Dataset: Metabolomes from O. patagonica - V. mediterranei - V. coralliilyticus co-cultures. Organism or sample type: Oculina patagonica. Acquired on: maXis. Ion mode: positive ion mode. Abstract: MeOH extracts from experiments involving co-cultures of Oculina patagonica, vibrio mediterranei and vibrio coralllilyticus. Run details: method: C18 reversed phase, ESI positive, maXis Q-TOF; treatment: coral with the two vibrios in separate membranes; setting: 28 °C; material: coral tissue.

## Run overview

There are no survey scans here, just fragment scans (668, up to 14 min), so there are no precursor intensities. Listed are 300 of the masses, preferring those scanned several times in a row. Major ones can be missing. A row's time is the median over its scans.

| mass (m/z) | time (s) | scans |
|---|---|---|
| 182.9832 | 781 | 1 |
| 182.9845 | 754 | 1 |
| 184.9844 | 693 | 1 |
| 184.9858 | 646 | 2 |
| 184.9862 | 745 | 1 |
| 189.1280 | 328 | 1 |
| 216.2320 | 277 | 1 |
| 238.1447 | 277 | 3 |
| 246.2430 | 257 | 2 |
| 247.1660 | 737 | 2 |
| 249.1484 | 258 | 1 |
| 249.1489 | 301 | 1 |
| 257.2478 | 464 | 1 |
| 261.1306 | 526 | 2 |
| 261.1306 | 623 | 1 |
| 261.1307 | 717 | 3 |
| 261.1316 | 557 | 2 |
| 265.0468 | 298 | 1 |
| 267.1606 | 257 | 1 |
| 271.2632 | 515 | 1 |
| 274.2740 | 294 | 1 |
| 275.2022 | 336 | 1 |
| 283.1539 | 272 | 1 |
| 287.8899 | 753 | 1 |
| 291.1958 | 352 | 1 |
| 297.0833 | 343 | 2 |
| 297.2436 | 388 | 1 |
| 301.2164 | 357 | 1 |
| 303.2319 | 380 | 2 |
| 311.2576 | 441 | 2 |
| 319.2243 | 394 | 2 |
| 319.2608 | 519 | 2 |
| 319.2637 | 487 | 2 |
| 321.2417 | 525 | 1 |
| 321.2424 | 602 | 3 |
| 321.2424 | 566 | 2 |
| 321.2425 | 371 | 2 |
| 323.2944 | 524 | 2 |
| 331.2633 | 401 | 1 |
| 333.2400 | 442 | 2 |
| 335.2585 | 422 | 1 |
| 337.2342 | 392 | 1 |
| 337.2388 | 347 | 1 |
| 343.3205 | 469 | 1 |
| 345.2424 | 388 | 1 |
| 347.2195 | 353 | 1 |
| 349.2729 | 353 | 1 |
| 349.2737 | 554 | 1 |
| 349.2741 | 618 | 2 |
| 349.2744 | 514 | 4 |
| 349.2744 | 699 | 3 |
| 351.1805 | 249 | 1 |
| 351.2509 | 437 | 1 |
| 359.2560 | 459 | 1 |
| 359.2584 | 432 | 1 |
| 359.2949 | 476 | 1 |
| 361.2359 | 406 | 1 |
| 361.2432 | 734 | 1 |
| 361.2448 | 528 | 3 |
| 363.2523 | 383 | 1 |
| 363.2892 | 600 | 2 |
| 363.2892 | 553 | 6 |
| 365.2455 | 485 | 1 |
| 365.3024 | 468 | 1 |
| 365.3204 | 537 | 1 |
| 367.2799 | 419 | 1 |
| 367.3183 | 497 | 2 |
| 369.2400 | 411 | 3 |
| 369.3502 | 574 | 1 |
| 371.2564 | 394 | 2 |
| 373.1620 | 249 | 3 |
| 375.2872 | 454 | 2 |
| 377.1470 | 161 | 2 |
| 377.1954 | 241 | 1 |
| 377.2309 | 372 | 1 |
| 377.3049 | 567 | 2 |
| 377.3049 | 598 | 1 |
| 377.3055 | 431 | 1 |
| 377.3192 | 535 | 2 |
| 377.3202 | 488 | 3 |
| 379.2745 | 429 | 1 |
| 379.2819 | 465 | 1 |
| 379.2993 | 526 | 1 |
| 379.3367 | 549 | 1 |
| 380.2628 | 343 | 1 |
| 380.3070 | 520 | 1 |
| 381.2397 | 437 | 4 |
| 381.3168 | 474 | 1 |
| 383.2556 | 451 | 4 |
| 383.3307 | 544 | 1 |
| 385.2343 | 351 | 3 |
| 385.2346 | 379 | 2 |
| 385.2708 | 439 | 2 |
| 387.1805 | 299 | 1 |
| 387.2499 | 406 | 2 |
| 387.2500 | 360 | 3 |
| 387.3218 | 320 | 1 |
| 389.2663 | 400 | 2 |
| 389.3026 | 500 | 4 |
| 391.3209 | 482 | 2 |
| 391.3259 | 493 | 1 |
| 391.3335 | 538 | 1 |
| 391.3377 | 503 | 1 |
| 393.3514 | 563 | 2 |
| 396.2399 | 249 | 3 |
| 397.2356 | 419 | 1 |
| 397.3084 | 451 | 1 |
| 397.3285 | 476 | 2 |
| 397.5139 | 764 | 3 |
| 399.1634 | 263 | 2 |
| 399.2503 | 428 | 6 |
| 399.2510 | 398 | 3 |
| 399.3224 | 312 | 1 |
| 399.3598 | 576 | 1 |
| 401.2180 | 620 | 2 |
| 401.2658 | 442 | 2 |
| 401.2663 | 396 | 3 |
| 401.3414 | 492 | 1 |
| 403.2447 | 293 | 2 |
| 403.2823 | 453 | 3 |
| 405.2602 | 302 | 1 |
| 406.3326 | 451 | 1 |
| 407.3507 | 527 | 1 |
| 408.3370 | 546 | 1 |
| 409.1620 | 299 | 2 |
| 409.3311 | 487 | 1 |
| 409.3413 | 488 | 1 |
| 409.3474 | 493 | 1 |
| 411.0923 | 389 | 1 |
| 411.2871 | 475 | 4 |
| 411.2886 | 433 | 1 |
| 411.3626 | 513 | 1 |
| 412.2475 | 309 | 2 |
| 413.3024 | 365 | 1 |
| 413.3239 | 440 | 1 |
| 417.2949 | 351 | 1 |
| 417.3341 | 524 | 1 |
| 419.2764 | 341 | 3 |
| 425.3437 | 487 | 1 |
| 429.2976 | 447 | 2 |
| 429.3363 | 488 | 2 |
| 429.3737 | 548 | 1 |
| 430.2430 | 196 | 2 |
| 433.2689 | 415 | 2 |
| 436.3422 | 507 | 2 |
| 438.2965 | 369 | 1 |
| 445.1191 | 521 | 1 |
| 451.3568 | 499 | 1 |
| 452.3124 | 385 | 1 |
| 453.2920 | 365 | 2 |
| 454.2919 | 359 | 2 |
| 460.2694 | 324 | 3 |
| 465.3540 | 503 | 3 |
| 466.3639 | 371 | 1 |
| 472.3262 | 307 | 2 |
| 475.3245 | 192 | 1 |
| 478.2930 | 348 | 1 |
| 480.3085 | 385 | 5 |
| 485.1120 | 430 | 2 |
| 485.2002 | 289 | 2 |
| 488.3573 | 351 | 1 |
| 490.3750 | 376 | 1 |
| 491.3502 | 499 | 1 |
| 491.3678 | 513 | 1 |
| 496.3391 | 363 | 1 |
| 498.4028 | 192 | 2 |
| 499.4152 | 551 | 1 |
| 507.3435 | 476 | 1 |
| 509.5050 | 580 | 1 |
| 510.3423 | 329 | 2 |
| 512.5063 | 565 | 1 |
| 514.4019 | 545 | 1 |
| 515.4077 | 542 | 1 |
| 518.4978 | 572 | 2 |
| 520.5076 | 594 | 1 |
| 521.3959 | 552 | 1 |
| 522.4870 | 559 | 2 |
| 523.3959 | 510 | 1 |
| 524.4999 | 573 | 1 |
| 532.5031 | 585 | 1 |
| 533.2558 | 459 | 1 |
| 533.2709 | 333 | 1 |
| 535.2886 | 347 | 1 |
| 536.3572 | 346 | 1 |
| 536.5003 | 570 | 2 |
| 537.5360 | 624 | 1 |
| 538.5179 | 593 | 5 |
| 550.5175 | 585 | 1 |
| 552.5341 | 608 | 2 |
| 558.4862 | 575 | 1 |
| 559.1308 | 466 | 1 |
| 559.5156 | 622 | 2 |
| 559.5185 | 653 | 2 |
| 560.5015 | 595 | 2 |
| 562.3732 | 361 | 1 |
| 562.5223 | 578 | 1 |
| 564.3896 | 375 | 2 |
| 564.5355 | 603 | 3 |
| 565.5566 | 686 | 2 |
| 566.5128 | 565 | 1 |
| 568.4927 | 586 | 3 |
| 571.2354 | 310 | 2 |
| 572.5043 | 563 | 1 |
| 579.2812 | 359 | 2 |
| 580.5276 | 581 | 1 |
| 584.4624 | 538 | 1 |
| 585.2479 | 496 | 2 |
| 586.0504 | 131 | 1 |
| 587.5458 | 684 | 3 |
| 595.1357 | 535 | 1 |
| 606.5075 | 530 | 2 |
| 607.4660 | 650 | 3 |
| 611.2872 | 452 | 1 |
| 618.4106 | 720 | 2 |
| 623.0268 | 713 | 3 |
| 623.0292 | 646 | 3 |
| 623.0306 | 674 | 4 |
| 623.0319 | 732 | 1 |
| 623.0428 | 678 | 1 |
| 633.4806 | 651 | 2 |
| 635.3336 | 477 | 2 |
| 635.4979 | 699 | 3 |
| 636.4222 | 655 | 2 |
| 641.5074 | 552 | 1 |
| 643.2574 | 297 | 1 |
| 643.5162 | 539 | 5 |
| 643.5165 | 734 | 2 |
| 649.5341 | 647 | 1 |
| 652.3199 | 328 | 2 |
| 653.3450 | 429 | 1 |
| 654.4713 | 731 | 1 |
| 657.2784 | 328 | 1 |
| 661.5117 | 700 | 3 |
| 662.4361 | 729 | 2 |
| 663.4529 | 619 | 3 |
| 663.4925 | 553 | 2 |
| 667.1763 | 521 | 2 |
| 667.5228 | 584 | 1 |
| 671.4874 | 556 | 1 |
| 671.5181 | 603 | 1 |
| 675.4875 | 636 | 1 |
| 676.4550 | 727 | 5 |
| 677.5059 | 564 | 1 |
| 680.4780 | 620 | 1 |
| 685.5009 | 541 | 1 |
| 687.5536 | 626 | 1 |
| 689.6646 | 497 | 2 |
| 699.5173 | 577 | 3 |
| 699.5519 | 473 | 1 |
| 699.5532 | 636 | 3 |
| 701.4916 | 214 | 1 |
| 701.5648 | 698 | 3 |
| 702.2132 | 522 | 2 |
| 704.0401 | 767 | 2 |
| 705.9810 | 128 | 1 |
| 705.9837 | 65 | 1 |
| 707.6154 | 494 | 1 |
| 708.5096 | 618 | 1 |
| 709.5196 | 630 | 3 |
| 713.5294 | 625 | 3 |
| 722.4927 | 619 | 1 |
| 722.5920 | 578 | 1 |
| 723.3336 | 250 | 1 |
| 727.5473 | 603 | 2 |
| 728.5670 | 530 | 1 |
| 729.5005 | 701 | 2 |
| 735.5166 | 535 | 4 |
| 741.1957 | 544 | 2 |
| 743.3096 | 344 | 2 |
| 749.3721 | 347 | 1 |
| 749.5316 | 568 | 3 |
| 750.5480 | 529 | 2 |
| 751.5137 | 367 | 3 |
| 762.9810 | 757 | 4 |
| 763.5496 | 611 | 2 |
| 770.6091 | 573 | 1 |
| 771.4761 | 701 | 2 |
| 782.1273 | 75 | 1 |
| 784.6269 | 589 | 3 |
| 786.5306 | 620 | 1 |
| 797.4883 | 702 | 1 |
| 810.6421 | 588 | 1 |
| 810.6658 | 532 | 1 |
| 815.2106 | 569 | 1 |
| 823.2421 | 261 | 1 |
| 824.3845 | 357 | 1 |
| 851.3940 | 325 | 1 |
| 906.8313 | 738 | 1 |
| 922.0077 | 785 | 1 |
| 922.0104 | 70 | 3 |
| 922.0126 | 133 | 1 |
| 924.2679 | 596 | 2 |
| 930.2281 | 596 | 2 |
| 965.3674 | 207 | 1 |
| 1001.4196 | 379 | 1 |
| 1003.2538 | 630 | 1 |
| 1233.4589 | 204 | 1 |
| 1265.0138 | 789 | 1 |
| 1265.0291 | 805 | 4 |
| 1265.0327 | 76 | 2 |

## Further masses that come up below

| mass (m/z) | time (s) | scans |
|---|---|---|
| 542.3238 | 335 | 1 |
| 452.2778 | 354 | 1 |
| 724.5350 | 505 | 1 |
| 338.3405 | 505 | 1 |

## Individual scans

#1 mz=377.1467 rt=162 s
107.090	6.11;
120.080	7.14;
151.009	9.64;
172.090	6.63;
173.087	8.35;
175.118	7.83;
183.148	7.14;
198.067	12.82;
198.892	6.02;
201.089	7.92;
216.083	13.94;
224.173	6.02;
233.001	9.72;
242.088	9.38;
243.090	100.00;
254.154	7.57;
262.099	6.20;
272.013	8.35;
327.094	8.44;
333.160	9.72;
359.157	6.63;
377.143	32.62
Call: Tentatively Riboflavin, Cc1cc2nc3c(=O)[nH]c(=O)nc-3n(CC(O)C(O)C(O)CO)c2cc1C (C17H20N4O6, [M+H]+). (p = 0.61). Likely class: Pteridines and derivatives.
Peaks: m/z 120.080 C8H10N+; m/z 175.118 C6H15N4O2+; m/z 198.067 C11H8N3O+; m/z 262.099 C16H12N3O+; m/z 377.143 precursor
Chance of each structure for C17H20N4O6 [M+H]+: Riboflavin, Cc1cc2nc3c(=O)[nH]c(=O)nc-3n(CC(O)C(O)C(O)CO)c2cc1C (0.61); Cc1ccc2c(nc3c(=O)[nH]c(=O)nc-3n2CC(O)C(O)C(O)CO)c1C (0.06); something else (0.33)

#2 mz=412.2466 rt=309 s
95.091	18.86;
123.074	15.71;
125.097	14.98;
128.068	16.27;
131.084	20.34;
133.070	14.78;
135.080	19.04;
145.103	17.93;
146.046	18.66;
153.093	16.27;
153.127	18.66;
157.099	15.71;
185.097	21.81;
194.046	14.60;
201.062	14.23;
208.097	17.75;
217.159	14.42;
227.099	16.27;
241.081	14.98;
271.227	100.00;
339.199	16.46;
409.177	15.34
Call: LPE 13:0, C18H38NO7P, [M+H]+; lysophosphatidylethanolamine by its class-specific fragments.
Peaks: m/z 125.097 C8H13O+; m/z 135.080 C9H11O+; m/z 146.046 C5H8NO4+; m/z 153.127 C10H17O+; m/z 185.097 C13H13O+; m/z 208.097 C11H14NO3+; m/z 217.159 C15H21O+; m/z 271.227 C16H31O3+

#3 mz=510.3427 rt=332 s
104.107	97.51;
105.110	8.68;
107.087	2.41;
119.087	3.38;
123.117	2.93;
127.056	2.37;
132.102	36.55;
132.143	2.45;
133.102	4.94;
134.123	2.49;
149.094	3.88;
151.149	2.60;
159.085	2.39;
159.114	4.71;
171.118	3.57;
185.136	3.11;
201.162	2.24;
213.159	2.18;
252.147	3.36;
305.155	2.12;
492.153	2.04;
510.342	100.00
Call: [M+H]+ of C28H47NO7; probably LDGCC 18:4, CCC=CCC=CCC=CCC=CCCCCC(=O)OCC(O)COC(OCC[N+](C)(C)C)C(=O)[O-] or a near isomer. (p = 0.75).
Peaks: m/z 104.107 C5H14NO+; m/z 132.102 C6H14NO2+; m/z 133.102 C10H13+; m/z 510.342 precursor
Chance of each structure: LDGCC 18:4, CCC=CCC=CCC=CCC=CCCCCC(=O)OCC(O)COC(OCC[N+](C)(C)C)C(=O)[O-] as [M+H]+ (0.14); LDGCC 18:4, CCC=CCC=CCC=CCC=CCCCCC(=O)OCC(O)COC(OCC[N+](C)(C)C)C(=O)O as [M]+ (0.07); something else (0.79)

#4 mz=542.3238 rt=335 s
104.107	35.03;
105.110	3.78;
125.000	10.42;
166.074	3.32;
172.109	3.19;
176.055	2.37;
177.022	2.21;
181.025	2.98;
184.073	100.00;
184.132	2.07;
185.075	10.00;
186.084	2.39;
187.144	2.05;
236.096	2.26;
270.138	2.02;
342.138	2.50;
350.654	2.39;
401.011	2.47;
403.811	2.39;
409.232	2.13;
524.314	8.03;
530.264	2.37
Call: Lipid: LPC 20:5 (C28H48NO7P, [M+H]+).
Peaks: m/z 104.107 C5H14NO+; m/z 125.000 C2H6O4P+; m/z 184.073 C5H15NO4P+; m/z 524.314 C28H47NO6P+

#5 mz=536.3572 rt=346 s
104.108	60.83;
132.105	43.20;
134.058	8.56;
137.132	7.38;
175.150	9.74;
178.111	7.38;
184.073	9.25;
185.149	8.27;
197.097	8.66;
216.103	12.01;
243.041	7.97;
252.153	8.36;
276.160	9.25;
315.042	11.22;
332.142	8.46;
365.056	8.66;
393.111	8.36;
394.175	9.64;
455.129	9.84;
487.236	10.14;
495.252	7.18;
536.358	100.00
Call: [M+H]+ of C30H49NO7; a weak lead is LDGCC 20:5, CCC=CCC=CCC=CCC=CCC=CCCCC(=O)OCC(O)COC(OCC[N+](C)(C)C)C(=O)[O-] or something close to it.

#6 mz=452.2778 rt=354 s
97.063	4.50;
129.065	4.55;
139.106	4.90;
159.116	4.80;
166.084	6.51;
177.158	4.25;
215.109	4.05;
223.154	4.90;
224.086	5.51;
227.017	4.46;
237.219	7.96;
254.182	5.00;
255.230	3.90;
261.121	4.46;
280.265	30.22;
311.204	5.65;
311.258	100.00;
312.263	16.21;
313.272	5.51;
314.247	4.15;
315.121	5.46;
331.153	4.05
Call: [M+H]+ of LPE 16:1, C21H42NO7P (rule-based lipid annotation).
Peaks: m/z 159.116 C12H15+; m/z 280.265 C18H34NO+; m/z 311.258 C19H35O3+; m/z 313.272 C19H37O3+

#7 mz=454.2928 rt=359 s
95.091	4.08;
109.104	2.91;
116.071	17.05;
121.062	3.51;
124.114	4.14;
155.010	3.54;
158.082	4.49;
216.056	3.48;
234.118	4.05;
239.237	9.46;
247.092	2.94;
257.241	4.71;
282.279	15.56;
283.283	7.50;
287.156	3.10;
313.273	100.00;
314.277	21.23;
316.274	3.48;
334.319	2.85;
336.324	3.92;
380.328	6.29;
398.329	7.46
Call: LPE 16:0, C21H44NO7P, [M+H]+; lysophosphatidylethanolamine by its class-specific fragments.
Peaks: m/z 116.071 C5H10NO2+; m/z 158.082 C7H12NO3+; m/z 239.237 C16H31O+; m/z 282.279 C18H36NO+; m/z 313.273 C19H37O3+

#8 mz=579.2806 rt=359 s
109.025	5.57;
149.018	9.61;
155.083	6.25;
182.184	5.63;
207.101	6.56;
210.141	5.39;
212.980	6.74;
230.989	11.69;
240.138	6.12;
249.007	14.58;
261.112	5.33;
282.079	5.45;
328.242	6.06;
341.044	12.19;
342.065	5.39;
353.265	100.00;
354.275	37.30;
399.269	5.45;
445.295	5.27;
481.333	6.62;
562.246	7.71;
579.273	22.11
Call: A weak lead: SQMG 16:0, C25H48O11S, [M+Na]+. (p = 0.52).
Peaks: m/z 249.007 C8H9O7S+; m/z 353.265 C19H38NaO4+

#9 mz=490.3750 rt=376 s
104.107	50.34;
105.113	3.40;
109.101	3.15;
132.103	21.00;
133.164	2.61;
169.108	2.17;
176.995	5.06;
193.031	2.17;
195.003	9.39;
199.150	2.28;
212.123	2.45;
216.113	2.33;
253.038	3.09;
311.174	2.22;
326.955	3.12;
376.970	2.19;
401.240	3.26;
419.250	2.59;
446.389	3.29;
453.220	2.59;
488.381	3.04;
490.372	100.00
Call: [M+H]+ of C26H51NO7; probably LDGCC 16:0, CCCCCCCCCCCCCCCC(=O)OCC(O)COC(OCC[N+](C)(C)C)C(=O)[O-] or a near isomer. (p = 0.75).
Peaks: m/z 104.107 C5H14NO+; m/z 109.101 C8H13+; m/z 132.103 C6H14NO2+; m/z 199.150 C15H19+; m/z 490.372 precursor
Chance of each structure: LDGCC 16:0, CCCCCCCCCCCCCCCC(=O)OCC(O)COC(OCC[N+](C)(C)C)C(=O)[O-] as [M+H]+ (0.15); LDGCC 16:0, CCCCCCCCCCCCCCCC(=O)OCC(O)COC(OCC[N+](C)(C)C)C(=O)O as [M]+ (0.06); something else (0.79)

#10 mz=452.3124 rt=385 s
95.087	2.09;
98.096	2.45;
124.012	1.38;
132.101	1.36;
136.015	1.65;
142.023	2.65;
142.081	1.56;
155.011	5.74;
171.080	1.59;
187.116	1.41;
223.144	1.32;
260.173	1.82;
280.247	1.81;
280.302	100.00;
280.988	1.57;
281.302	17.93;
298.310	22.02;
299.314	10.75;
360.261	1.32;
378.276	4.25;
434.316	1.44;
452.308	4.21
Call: A weak lead: LPE O-17:1, C22H46NO6P, [M+H]+. (p = 0.61).
Peaks: m/z 155.011 C3H8O5P+; m/z 280.302 C19H38N+; m/z 298.310 C19H40NO+; m/z 378.276 C19H41NO4P+

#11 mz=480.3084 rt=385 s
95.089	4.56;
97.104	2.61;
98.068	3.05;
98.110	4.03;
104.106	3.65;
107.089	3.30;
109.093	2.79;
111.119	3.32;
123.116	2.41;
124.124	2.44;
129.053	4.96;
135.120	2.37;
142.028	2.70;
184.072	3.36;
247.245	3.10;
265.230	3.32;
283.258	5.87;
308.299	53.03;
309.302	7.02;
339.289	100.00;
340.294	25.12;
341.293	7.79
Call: lysophosphatidylethanolamine; LPE 18:1; C23H46NO7P; [M+H]+.
Peaks: m/z 339.289 C21H39O3+

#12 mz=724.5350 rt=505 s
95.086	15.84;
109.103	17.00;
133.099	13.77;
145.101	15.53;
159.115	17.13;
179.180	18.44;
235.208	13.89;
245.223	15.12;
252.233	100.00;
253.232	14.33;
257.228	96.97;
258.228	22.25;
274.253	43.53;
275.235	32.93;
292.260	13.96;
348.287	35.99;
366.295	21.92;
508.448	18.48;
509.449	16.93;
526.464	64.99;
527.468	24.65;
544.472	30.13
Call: Likely the lipid HexCer 35:4;O3 (C41H73NO9, [M+H]+). (p = 0.80).
Peaks: m/z 95.086 C7H11+; m/z 145.101 C11H13+; m/z 179.180 C13H23+; m/z 235.208 C16H27O+; m/z 252.233 C16H30NO+; m/z 257.228 C19H29+; m/z 274.253 C19H32N+; m/z 275.235 C19H31O+; m/z 526.464 C35H60NO2+; m/z 544.472 C35H62NO3+

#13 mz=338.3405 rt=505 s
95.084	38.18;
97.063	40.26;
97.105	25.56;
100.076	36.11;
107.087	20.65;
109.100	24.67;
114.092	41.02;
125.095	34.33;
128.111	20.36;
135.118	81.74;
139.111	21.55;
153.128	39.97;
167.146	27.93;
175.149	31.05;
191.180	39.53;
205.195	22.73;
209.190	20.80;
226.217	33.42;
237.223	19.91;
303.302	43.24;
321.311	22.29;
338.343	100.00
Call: Likely the lipid FA 22:1 amide (C22H43NO, [M+H]+).

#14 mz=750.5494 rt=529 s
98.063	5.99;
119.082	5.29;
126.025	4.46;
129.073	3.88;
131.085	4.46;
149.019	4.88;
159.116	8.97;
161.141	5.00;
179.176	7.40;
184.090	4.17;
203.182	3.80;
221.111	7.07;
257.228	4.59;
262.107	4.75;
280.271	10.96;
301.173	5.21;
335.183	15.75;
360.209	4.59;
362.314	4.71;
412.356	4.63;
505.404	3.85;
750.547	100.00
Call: Likely the lipid HexCer 35:2;O3 (C41H77NO9, [M+Na]+). Another ion of the same compound would help confirm this. (p = 0.89).
Peaks: m/z 131.085 C10H11+; m/z 257.228 C19H29+; m/z 750.547 precursor

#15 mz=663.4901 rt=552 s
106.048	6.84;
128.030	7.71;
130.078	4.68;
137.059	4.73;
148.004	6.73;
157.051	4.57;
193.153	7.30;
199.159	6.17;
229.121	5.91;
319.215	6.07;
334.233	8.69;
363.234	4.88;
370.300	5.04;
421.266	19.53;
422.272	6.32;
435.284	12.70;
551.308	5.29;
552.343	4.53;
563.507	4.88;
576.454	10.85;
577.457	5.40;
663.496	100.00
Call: [M+Na]+ of C36H68N2O7; a weak lead is CCCCCCCCCCCC(=O)OC(CCCCCCCCCC)CCCCCCCC(=O)NCC(=O)NC(CO)C(=O)O or something close to it. (p = 0.52). Likely class: Carboxylic acids and derivatives. Another ion of the same compound would help confirm this.
Peaks: m/z 137.059 C8H9O2+; m/z 334.233 C18H33NNaO3+; m/z 363.234 C25H31O2+; m/z 421.266 C21H38N2NaO5+; m/z 435.284 C22H40N2NaO5+; m/z 663.496 precursor

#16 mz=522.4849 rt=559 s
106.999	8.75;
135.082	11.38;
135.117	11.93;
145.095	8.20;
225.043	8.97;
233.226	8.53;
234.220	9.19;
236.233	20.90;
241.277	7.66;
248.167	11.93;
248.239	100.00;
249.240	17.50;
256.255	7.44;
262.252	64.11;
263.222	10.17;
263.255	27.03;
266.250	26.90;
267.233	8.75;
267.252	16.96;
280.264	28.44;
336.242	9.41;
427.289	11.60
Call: Likely the lipid Cer 33:2;O2 (C33H63NO3, [M+H]+). This scan alone may not settle the call. (p = 0.79).
Peaks: m/z 135.082 C9H11O+; m/z 135.117 C10H15+; m/z 233.226 C17H29+; m/z 248.239 C17H30N+; m/z 262.252 C18H32N+; m/z 266.250 C17H32NO+; m/z 267.233 C17H31O2+; m/z 280.264 C18H34NO+

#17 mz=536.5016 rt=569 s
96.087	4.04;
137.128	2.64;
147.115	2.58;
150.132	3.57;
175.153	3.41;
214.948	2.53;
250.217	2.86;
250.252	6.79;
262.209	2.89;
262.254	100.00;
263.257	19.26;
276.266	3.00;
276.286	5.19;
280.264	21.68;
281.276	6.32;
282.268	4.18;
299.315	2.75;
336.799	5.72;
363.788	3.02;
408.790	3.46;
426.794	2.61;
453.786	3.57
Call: Likely the lipid Cer 34:2;O2 (C34H65NO3, [M+H]+). This scan alone may not settle the call. (p = 0.70).
Peaks: m/z 250.252 C17H32N+; m/z 262.254 C18H32N+; m/z 280.264 C18H34NO+

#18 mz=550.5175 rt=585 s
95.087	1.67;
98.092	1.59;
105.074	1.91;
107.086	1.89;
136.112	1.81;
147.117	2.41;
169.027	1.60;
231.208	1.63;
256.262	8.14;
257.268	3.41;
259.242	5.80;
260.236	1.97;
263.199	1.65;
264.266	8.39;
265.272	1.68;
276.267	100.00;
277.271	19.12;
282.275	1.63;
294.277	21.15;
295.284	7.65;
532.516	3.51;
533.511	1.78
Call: Lipid Cer 35:2;O2 (C35H67NO3, [M+H]+); chains and positions are not fixed. (p = 0.94).
Peaks: m/z 256.262 C16H34NO+; m/z 259.242 C19H31+; m/z 276.267 C19H34N+; m/z 294.277 C19H36NO+

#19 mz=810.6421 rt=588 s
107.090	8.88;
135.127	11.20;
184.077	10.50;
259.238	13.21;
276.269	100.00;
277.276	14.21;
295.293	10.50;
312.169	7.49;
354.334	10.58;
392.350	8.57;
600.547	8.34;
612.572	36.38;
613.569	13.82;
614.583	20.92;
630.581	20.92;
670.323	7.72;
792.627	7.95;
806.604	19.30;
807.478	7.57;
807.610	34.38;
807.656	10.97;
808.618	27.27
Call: Likely the lipid HexCer 41:3;O3 (C47H87NO9, [M+H]+). (p = 0.75).
Peaks: m/z 184.077 C12H10NO+; m/z 276.269 C19H34N+; m/z 392.350 C25H46NO2+; m/z 612.572 C41H74NO2+; m/z 613.569 C45H73+; m/z 630.581 C41H76NO3+

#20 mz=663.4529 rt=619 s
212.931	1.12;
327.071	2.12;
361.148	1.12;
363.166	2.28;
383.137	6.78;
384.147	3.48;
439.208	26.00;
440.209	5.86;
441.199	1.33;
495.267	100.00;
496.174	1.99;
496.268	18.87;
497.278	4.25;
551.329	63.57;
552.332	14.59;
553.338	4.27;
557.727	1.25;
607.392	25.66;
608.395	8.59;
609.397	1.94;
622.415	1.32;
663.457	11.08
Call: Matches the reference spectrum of Tris(2,4-di-tert-butylphenyl)phosphate. Formula C42H63O4P, ion [M+H]+, structure P(=O)(Oc1ccc(C(C)(C)C)cc1C(C)(C)C)(Oc1ccc(C(C)(C)C)cc1C(C)(C)C)Oc1ccc(C(C)(C)C)cc1C(C)(C)C. Class: Organic acids and derivatives / Organic phosphoric acids and derivatives.
Peaks: m/z 495.267 C30H40O4P+; m/z 497.278 C30H42O4P+; m/z 551.329 C34H48O4P+; m/z 607.392 C38H56O4P+; m/z 663.457 precursor

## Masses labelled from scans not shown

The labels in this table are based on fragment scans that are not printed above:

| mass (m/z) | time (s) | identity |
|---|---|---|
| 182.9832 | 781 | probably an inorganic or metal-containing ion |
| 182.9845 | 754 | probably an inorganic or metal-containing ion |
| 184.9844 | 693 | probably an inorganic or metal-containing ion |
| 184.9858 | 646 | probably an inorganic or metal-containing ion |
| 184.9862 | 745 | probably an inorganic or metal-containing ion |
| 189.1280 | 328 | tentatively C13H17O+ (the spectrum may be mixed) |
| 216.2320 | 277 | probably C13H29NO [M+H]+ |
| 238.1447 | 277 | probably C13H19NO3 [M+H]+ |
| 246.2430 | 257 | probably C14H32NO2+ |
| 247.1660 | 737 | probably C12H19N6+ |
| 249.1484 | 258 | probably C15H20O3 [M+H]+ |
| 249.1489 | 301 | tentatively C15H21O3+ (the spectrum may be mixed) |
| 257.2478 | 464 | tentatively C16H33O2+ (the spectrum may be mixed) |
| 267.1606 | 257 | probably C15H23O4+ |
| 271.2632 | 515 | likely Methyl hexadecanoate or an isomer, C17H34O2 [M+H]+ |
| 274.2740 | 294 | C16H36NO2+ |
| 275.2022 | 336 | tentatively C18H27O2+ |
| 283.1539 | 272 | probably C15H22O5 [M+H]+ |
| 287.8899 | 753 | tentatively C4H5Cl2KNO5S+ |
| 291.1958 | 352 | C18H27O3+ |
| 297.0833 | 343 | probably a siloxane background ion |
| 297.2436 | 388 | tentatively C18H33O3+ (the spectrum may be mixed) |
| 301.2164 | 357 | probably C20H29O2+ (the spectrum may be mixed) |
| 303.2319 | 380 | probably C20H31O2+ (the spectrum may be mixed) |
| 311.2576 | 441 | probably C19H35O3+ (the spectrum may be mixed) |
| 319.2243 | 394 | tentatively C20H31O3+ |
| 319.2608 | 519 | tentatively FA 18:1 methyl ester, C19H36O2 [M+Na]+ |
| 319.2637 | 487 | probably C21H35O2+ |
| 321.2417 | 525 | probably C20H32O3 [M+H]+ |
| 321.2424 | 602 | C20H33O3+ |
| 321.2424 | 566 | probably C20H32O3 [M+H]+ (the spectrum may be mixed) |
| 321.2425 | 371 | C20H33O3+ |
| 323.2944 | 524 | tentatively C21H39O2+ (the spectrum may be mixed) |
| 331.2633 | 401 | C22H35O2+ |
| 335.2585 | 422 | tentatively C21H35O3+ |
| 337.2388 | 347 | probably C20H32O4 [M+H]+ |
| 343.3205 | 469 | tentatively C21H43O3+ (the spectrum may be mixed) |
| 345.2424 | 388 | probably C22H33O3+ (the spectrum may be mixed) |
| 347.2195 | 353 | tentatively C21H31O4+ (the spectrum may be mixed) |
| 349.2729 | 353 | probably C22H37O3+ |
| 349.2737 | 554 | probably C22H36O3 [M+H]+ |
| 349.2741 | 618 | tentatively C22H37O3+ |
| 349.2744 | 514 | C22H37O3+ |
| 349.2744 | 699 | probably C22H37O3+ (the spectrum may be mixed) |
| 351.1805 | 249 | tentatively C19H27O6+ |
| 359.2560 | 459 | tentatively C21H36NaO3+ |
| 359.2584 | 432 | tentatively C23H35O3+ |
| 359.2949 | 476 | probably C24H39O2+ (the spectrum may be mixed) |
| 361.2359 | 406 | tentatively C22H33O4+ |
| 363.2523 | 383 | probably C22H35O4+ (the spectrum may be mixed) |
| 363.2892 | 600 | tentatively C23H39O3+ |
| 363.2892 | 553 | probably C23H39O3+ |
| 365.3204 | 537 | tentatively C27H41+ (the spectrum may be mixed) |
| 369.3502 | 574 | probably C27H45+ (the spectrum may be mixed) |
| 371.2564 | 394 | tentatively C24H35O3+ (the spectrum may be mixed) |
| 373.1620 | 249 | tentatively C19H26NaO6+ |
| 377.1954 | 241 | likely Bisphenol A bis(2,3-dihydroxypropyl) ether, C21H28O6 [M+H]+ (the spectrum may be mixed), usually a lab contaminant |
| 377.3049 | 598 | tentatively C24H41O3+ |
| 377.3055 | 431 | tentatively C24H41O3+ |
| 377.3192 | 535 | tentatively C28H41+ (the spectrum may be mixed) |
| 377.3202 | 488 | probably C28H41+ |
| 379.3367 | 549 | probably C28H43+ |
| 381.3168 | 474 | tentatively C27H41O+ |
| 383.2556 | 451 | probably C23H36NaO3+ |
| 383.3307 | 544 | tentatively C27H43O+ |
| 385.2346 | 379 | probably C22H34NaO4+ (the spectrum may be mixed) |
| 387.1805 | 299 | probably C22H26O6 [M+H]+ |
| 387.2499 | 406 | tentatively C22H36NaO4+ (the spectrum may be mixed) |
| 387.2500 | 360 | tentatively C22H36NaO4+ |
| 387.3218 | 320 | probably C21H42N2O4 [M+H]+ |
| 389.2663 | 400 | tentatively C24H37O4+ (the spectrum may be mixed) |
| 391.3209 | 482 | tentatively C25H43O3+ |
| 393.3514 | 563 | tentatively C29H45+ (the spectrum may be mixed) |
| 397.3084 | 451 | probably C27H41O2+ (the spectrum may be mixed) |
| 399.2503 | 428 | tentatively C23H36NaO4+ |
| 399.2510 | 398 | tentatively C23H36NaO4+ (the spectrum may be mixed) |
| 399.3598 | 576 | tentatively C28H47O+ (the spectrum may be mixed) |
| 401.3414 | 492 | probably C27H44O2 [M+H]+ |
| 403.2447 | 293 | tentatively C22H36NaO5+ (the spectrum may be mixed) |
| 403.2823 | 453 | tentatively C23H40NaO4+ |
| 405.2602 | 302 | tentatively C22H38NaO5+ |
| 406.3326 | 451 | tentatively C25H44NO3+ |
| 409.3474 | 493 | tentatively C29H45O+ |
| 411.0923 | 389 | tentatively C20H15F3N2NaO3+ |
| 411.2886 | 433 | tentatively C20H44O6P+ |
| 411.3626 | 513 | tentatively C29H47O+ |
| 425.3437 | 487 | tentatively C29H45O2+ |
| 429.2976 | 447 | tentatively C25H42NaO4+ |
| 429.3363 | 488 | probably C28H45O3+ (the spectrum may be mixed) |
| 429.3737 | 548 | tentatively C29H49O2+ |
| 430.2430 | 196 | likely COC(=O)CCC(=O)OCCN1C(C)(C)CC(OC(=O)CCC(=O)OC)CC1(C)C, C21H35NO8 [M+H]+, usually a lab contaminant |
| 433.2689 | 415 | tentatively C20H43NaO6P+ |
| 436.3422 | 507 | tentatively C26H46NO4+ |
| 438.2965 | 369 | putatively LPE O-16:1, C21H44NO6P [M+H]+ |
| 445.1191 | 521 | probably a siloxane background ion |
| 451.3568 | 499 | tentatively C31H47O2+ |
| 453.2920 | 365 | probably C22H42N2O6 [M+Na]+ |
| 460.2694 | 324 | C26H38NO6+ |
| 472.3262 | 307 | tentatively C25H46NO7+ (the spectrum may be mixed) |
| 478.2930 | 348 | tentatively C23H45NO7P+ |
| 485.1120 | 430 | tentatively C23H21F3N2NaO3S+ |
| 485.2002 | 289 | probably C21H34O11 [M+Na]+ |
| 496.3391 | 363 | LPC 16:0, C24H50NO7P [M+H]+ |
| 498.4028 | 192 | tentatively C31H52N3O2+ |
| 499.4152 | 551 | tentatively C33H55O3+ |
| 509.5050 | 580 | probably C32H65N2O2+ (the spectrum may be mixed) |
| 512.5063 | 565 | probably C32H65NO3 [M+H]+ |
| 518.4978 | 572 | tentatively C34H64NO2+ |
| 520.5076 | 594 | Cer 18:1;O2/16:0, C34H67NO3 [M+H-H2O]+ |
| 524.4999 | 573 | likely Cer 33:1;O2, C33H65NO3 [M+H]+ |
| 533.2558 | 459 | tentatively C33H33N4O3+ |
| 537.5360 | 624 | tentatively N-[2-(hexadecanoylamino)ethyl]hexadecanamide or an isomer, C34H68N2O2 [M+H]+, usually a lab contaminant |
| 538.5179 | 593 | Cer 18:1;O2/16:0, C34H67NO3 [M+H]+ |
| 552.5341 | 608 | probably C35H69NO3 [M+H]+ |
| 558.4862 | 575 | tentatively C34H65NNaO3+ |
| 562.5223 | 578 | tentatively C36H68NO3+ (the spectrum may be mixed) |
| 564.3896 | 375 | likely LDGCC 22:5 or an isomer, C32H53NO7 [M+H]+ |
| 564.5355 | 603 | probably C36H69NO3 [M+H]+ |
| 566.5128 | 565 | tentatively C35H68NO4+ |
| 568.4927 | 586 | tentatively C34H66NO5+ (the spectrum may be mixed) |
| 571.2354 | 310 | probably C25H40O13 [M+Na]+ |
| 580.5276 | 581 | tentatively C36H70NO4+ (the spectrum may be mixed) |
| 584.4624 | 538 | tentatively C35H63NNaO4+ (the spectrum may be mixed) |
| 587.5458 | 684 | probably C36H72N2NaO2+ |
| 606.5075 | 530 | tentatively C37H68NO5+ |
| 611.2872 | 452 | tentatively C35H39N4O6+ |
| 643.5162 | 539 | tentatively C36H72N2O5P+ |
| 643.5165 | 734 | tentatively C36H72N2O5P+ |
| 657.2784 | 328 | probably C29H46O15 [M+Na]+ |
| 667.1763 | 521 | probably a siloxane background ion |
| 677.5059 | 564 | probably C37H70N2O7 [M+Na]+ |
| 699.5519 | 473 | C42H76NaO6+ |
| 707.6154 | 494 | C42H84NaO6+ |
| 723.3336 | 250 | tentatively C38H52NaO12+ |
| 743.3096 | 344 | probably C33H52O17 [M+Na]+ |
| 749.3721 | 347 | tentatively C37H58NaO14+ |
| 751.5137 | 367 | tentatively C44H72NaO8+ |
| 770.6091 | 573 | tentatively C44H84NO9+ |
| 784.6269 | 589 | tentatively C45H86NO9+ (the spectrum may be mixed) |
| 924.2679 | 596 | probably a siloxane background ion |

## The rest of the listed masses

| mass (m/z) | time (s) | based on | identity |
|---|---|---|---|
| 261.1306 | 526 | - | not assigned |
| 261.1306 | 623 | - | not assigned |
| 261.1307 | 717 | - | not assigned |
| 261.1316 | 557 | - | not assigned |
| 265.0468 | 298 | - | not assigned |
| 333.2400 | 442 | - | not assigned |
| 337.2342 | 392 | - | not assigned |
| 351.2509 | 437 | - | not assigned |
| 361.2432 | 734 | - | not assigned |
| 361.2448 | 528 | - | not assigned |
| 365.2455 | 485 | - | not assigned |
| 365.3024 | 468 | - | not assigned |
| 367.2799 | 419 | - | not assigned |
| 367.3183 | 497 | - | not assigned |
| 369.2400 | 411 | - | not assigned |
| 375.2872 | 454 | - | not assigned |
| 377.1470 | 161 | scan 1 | tentatively Riboflavin, C17H20N4O6 [M+H]+ |
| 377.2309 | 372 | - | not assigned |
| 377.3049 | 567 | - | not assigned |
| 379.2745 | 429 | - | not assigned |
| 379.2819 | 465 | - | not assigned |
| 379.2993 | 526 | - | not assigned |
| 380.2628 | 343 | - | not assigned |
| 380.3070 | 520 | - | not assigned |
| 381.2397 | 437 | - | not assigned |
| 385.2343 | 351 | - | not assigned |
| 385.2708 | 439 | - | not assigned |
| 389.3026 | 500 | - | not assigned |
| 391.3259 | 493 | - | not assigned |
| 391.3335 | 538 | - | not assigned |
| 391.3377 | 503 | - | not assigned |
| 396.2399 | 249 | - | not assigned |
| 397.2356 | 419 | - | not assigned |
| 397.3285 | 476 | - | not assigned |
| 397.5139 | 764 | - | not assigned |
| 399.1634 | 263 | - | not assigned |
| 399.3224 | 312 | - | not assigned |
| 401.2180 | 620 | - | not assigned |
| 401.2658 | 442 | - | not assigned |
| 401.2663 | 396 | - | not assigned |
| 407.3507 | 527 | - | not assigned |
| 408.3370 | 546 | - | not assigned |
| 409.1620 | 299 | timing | probably [M+Na]+ of the molecule that gives 387.1805 (C22H26O6) |
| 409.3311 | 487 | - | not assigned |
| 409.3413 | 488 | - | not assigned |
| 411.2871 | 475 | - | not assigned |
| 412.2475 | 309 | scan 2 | LPE 13:0, C18H38NO7P [M+H]+ |
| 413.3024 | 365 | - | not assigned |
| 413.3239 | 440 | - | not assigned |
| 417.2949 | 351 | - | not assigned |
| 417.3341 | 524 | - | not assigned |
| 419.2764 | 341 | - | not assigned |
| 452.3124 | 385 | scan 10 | tentatively LPE O-17:1, C22H46NO6P [M+H]+ |
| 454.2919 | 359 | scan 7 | LPE 16:0, C21H44NO7P [M+H]+ |
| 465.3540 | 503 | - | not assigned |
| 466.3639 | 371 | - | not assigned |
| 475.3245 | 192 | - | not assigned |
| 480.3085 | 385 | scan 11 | LPE 18:1, C23H46NO7P [M+H]+ |
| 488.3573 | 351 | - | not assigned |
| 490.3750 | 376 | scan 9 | likely LDGCC 16:0 or an isomer, C26H51NO7 [M+H]+ |
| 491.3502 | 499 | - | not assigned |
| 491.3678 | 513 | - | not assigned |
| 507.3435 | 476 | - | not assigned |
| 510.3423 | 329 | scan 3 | likely LDGCC 18:4 or an isomer, C28H47NO7 [M+H]+ |
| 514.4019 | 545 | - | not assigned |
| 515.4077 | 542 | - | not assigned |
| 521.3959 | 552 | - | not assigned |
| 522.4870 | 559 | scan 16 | likely Cer 33:2;O2, C33H63NO3 [M+H]+ |
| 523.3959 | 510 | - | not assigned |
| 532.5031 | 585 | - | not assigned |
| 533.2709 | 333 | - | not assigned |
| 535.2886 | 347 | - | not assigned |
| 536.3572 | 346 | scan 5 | tentatively LDGCC 20:5 or an isomer, C30H49NO7 [M+H]+ |
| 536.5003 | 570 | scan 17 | likely Cer 34:2;O2, C34H65NO3 [M+H]+ |
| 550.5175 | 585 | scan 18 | Cer 35:2;O2, C35H67NO3 [M+H]+ |
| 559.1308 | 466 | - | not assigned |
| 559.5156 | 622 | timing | probably [M+Na]+ of the molecule that gives 537.5360 (tentatively N-[2-(hexadecanoylamino)ethyl]hexadecanamide or an isomer), usually a lab contaminant |
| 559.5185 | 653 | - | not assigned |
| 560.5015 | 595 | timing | probably [M+Na]+ of the molecule that gives 538.5179 (Cer 18:1;O2/16:0) |
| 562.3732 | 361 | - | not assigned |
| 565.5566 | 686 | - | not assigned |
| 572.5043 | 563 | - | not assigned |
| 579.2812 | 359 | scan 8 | tentatively SQMG 16:0, C25H48O11S [M+Na]+ |
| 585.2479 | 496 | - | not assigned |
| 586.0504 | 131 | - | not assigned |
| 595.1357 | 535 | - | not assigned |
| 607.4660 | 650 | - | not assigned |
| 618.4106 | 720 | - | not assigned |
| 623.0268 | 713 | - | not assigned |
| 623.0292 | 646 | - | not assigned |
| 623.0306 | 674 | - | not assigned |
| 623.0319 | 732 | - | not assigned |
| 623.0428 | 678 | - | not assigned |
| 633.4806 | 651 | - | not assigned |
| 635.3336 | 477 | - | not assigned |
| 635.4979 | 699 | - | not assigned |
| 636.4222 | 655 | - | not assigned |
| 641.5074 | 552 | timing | probably [M+H]+ of the molecule that gives 663.4925 (C36H68N2O7) |
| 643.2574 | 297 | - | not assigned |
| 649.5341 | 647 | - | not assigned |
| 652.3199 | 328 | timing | probably [M+NH4]+ of the molecule that gives 657.2784 (C29H46O15) |
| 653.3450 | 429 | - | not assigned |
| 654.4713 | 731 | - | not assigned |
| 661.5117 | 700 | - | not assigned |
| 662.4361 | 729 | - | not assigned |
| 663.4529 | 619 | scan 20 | putatively Tris(2,4-di-tert-butylphenyl)phosphate, C42H63O4P [M+H]+, usually a lab contaminant |
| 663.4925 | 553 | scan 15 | tentatively CCCCCCCCCCCC(=O)OC(CCCCCCCCCC)CCCCCCCC(=O)NCC(=O)NC(CO)C(=O)O or an isomer, C36H68N2O7 [M+Na]+ |
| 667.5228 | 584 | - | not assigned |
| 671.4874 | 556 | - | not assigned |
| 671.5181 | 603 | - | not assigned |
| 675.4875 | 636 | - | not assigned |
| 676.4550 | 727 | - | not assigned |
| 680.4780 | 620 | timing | probably [M+NH4]+ of the molecule that gives 663.4529 (putatively Tris(2,4-di-tert-butylphenyl)phosphate), usually a lab contaminant |
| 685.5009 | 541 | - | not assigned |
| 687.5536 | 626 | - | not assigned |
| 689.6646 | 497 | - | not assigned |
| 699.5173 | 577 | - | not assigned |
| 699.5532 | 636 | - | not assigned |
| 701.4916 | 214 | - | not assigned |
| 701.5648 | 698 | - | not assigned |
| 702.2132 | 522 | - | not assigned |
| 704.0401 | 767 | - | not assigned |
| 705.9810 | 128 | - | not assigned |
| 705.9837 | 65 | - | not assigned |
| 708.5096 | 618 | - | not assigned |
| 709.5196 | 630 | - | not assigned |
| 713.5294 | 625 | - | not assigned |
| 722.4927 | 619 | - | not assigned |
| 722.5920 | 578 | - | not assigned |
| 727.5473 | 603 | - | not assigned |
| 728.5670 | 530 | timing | probably [M+H]+ of the molecule that gives 750.5480 (likely HexCer 35:2;O3) |
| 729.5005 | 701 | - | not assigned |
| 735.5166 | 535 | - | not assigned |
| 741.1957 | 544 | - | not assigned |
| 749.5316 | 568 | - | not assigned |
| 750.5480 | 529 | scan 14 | likely HexCer 35:2;O3, C41H77NO9 [M+Na]+ |
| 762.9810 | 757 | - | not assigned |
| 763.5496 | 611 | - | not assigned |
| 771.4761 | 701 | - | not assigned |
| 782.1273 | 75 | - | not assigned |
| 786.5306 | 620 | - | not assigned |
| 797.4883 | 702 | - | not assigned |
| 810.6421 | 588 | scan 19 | likely HexCer 41:3;O3, C47H87NO9 [M+H]+ |
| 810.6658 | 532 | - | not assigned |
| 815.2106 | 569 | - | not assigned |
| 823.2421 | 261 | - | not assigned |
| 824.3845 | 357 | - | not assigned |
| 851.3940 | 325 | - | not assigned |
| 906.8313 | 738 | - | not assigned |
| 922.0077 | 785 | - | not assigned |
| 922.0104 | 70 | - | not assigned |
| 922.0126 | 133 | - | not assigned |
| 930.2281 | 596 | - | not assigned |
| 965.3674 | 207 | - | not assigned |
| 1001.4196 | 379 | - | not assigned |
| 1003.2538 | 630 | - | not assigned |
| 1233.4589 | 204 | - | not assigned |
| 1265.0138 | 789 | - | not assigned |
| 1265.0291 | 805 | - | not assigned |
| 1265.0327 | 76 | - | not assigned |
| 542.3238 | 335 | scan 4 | LPC 20:5, C28H48NO7P [M+H]+ |
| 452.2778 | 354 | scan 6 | LPE 16:1, C21H42NO7P [M+H]+ |
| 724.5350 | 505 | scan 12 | likely HexCer 35:4;O3, C41H73NO9 [M+H]+ |
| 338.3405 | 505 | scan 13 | likely FA 22:1 amide, C22H43NO [M+H]+, usually a lab contaminant |

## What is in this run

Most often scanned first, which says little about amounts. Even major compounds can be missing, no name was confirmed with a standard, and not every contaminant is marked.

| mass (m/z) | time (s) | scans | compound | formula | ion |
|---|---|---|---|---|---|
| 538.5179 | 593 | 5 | Cer 18:1;O2/16:0 | C34H67NO3 | [M+H]+ |
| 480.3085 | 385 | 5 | LPE 18:1 | C23H46NO7P | [M+H]+ |
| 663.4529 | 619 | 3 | putatively Tris(2,4-di-tert-butylphenyl)phosphate, usually a lab contaminant | C42H63O4P | [M+H]+ |
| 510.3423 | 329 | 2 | likely LDGCC 18:4 or an isomer | C28H47NO7 | [M+H]+ |
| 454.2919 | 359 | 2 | LPE 16:0 | C21H44NO7P | [M+H]+ |
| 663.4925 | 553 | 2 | tentatively CCCCCCCCCCCC(=O)OC(CCCCCCCCCC)CCCCCCCC(=O)NCC(=O)NC(CO)C(=O)O or an isomer | C36H68N2O7 | [M+Na]+ |
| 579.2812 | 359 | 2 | tentatively SQMG 16:0 | C25H48O11S | [M+Na]+ |
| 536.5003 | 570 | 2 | likely Cer 34:2;O2 | C34H65NO3 | [M+H]+ |
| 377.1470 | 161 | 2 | tentatively Riboflavin | C17H20N4O6 | [M+H]+ |
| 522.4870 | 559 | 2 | likely Cer 33:2;O2 | C33H63NO3 | [M+H]+ |
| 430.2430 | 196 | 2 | likely COC(=O)CCC(=O)OCCN1C(C)(C)CC(OC(=O)CCC(=O)OC)CC1(C)C, usually a lab contaminant | C21H35NO8 | [M+H]+ |
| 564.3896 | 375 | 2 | likely LDGCC 22:5 or an isomer | C32H53NO7 | [M+H]+ |
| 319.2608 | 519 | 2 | tentatively FA 18:1 methyl ester | C19H36O2 | [M+Na]+ |
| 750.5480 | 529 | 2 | likely HexCer 35:2;O3 | C41H77NO9 | [M+Na]+ |
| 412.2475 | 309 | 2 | LPE 13:0 | C18H38NO7P | [M+H]+ |
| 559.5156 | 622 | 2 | tentatively N-[2-(hexadecanoylamino)ethyl]hexadecanamide or an isomer, usually a lab contaminant | C34H68N2O2 | probably [M+Na]+ |
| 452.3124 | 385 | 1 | tentatively LPE O-17:1 | C22H46NO6P | [M+H]+ |
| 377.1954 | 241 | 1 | likely Bisphenol A bis(2,3-dihydroxypropyl) ether (the spectrum may be mixed), usually a lab contaminant | C21H28O6 | [M+H]+ |
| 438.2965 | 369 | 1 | putatively LPE O-16:1 | C21H44NO6P | [M+H]+ |
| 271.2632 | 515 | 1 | likely Methyl hexadecanoate or an isomer | C17H34O2 | [M+H]+ |
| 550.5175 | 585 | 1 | Cer 35:2;O2 | C35H67NO3 | [M+H]+ |
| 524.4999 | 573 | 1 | likely Cer 33:1;O2 | C33H65NO3 | [M+H]+ |
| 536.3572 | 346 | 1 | tentatively LDGCC 20:5 or an isomer | C30H49NO7 | [M+H]+ |
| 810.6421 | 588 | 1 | likely HexCer 41:3;O3 | C47H87NO9 | [M+H]+ |
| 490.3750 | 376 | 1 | likely LDGCC 16:0 or an isomer | C26H51NO7 | [M+H]+ |
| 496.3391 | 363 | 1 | LPC 16:0 | C24H50NO7P | [M+H]+ |
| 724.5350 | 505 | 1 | likely HexCer 35:4;O3 | C41H73NO9 | [M+H]+ |
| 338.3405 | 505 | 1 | likely FA 22:1 amide, usually a lab contaminant | C22H43NO | [M+H]+ |
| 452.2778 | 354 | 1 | LPE 16:1 | C21H42NO7P | [M+H]+ |
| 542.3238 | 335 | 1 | LPC 20:5 | C28H48NO7P | [M+H]+ |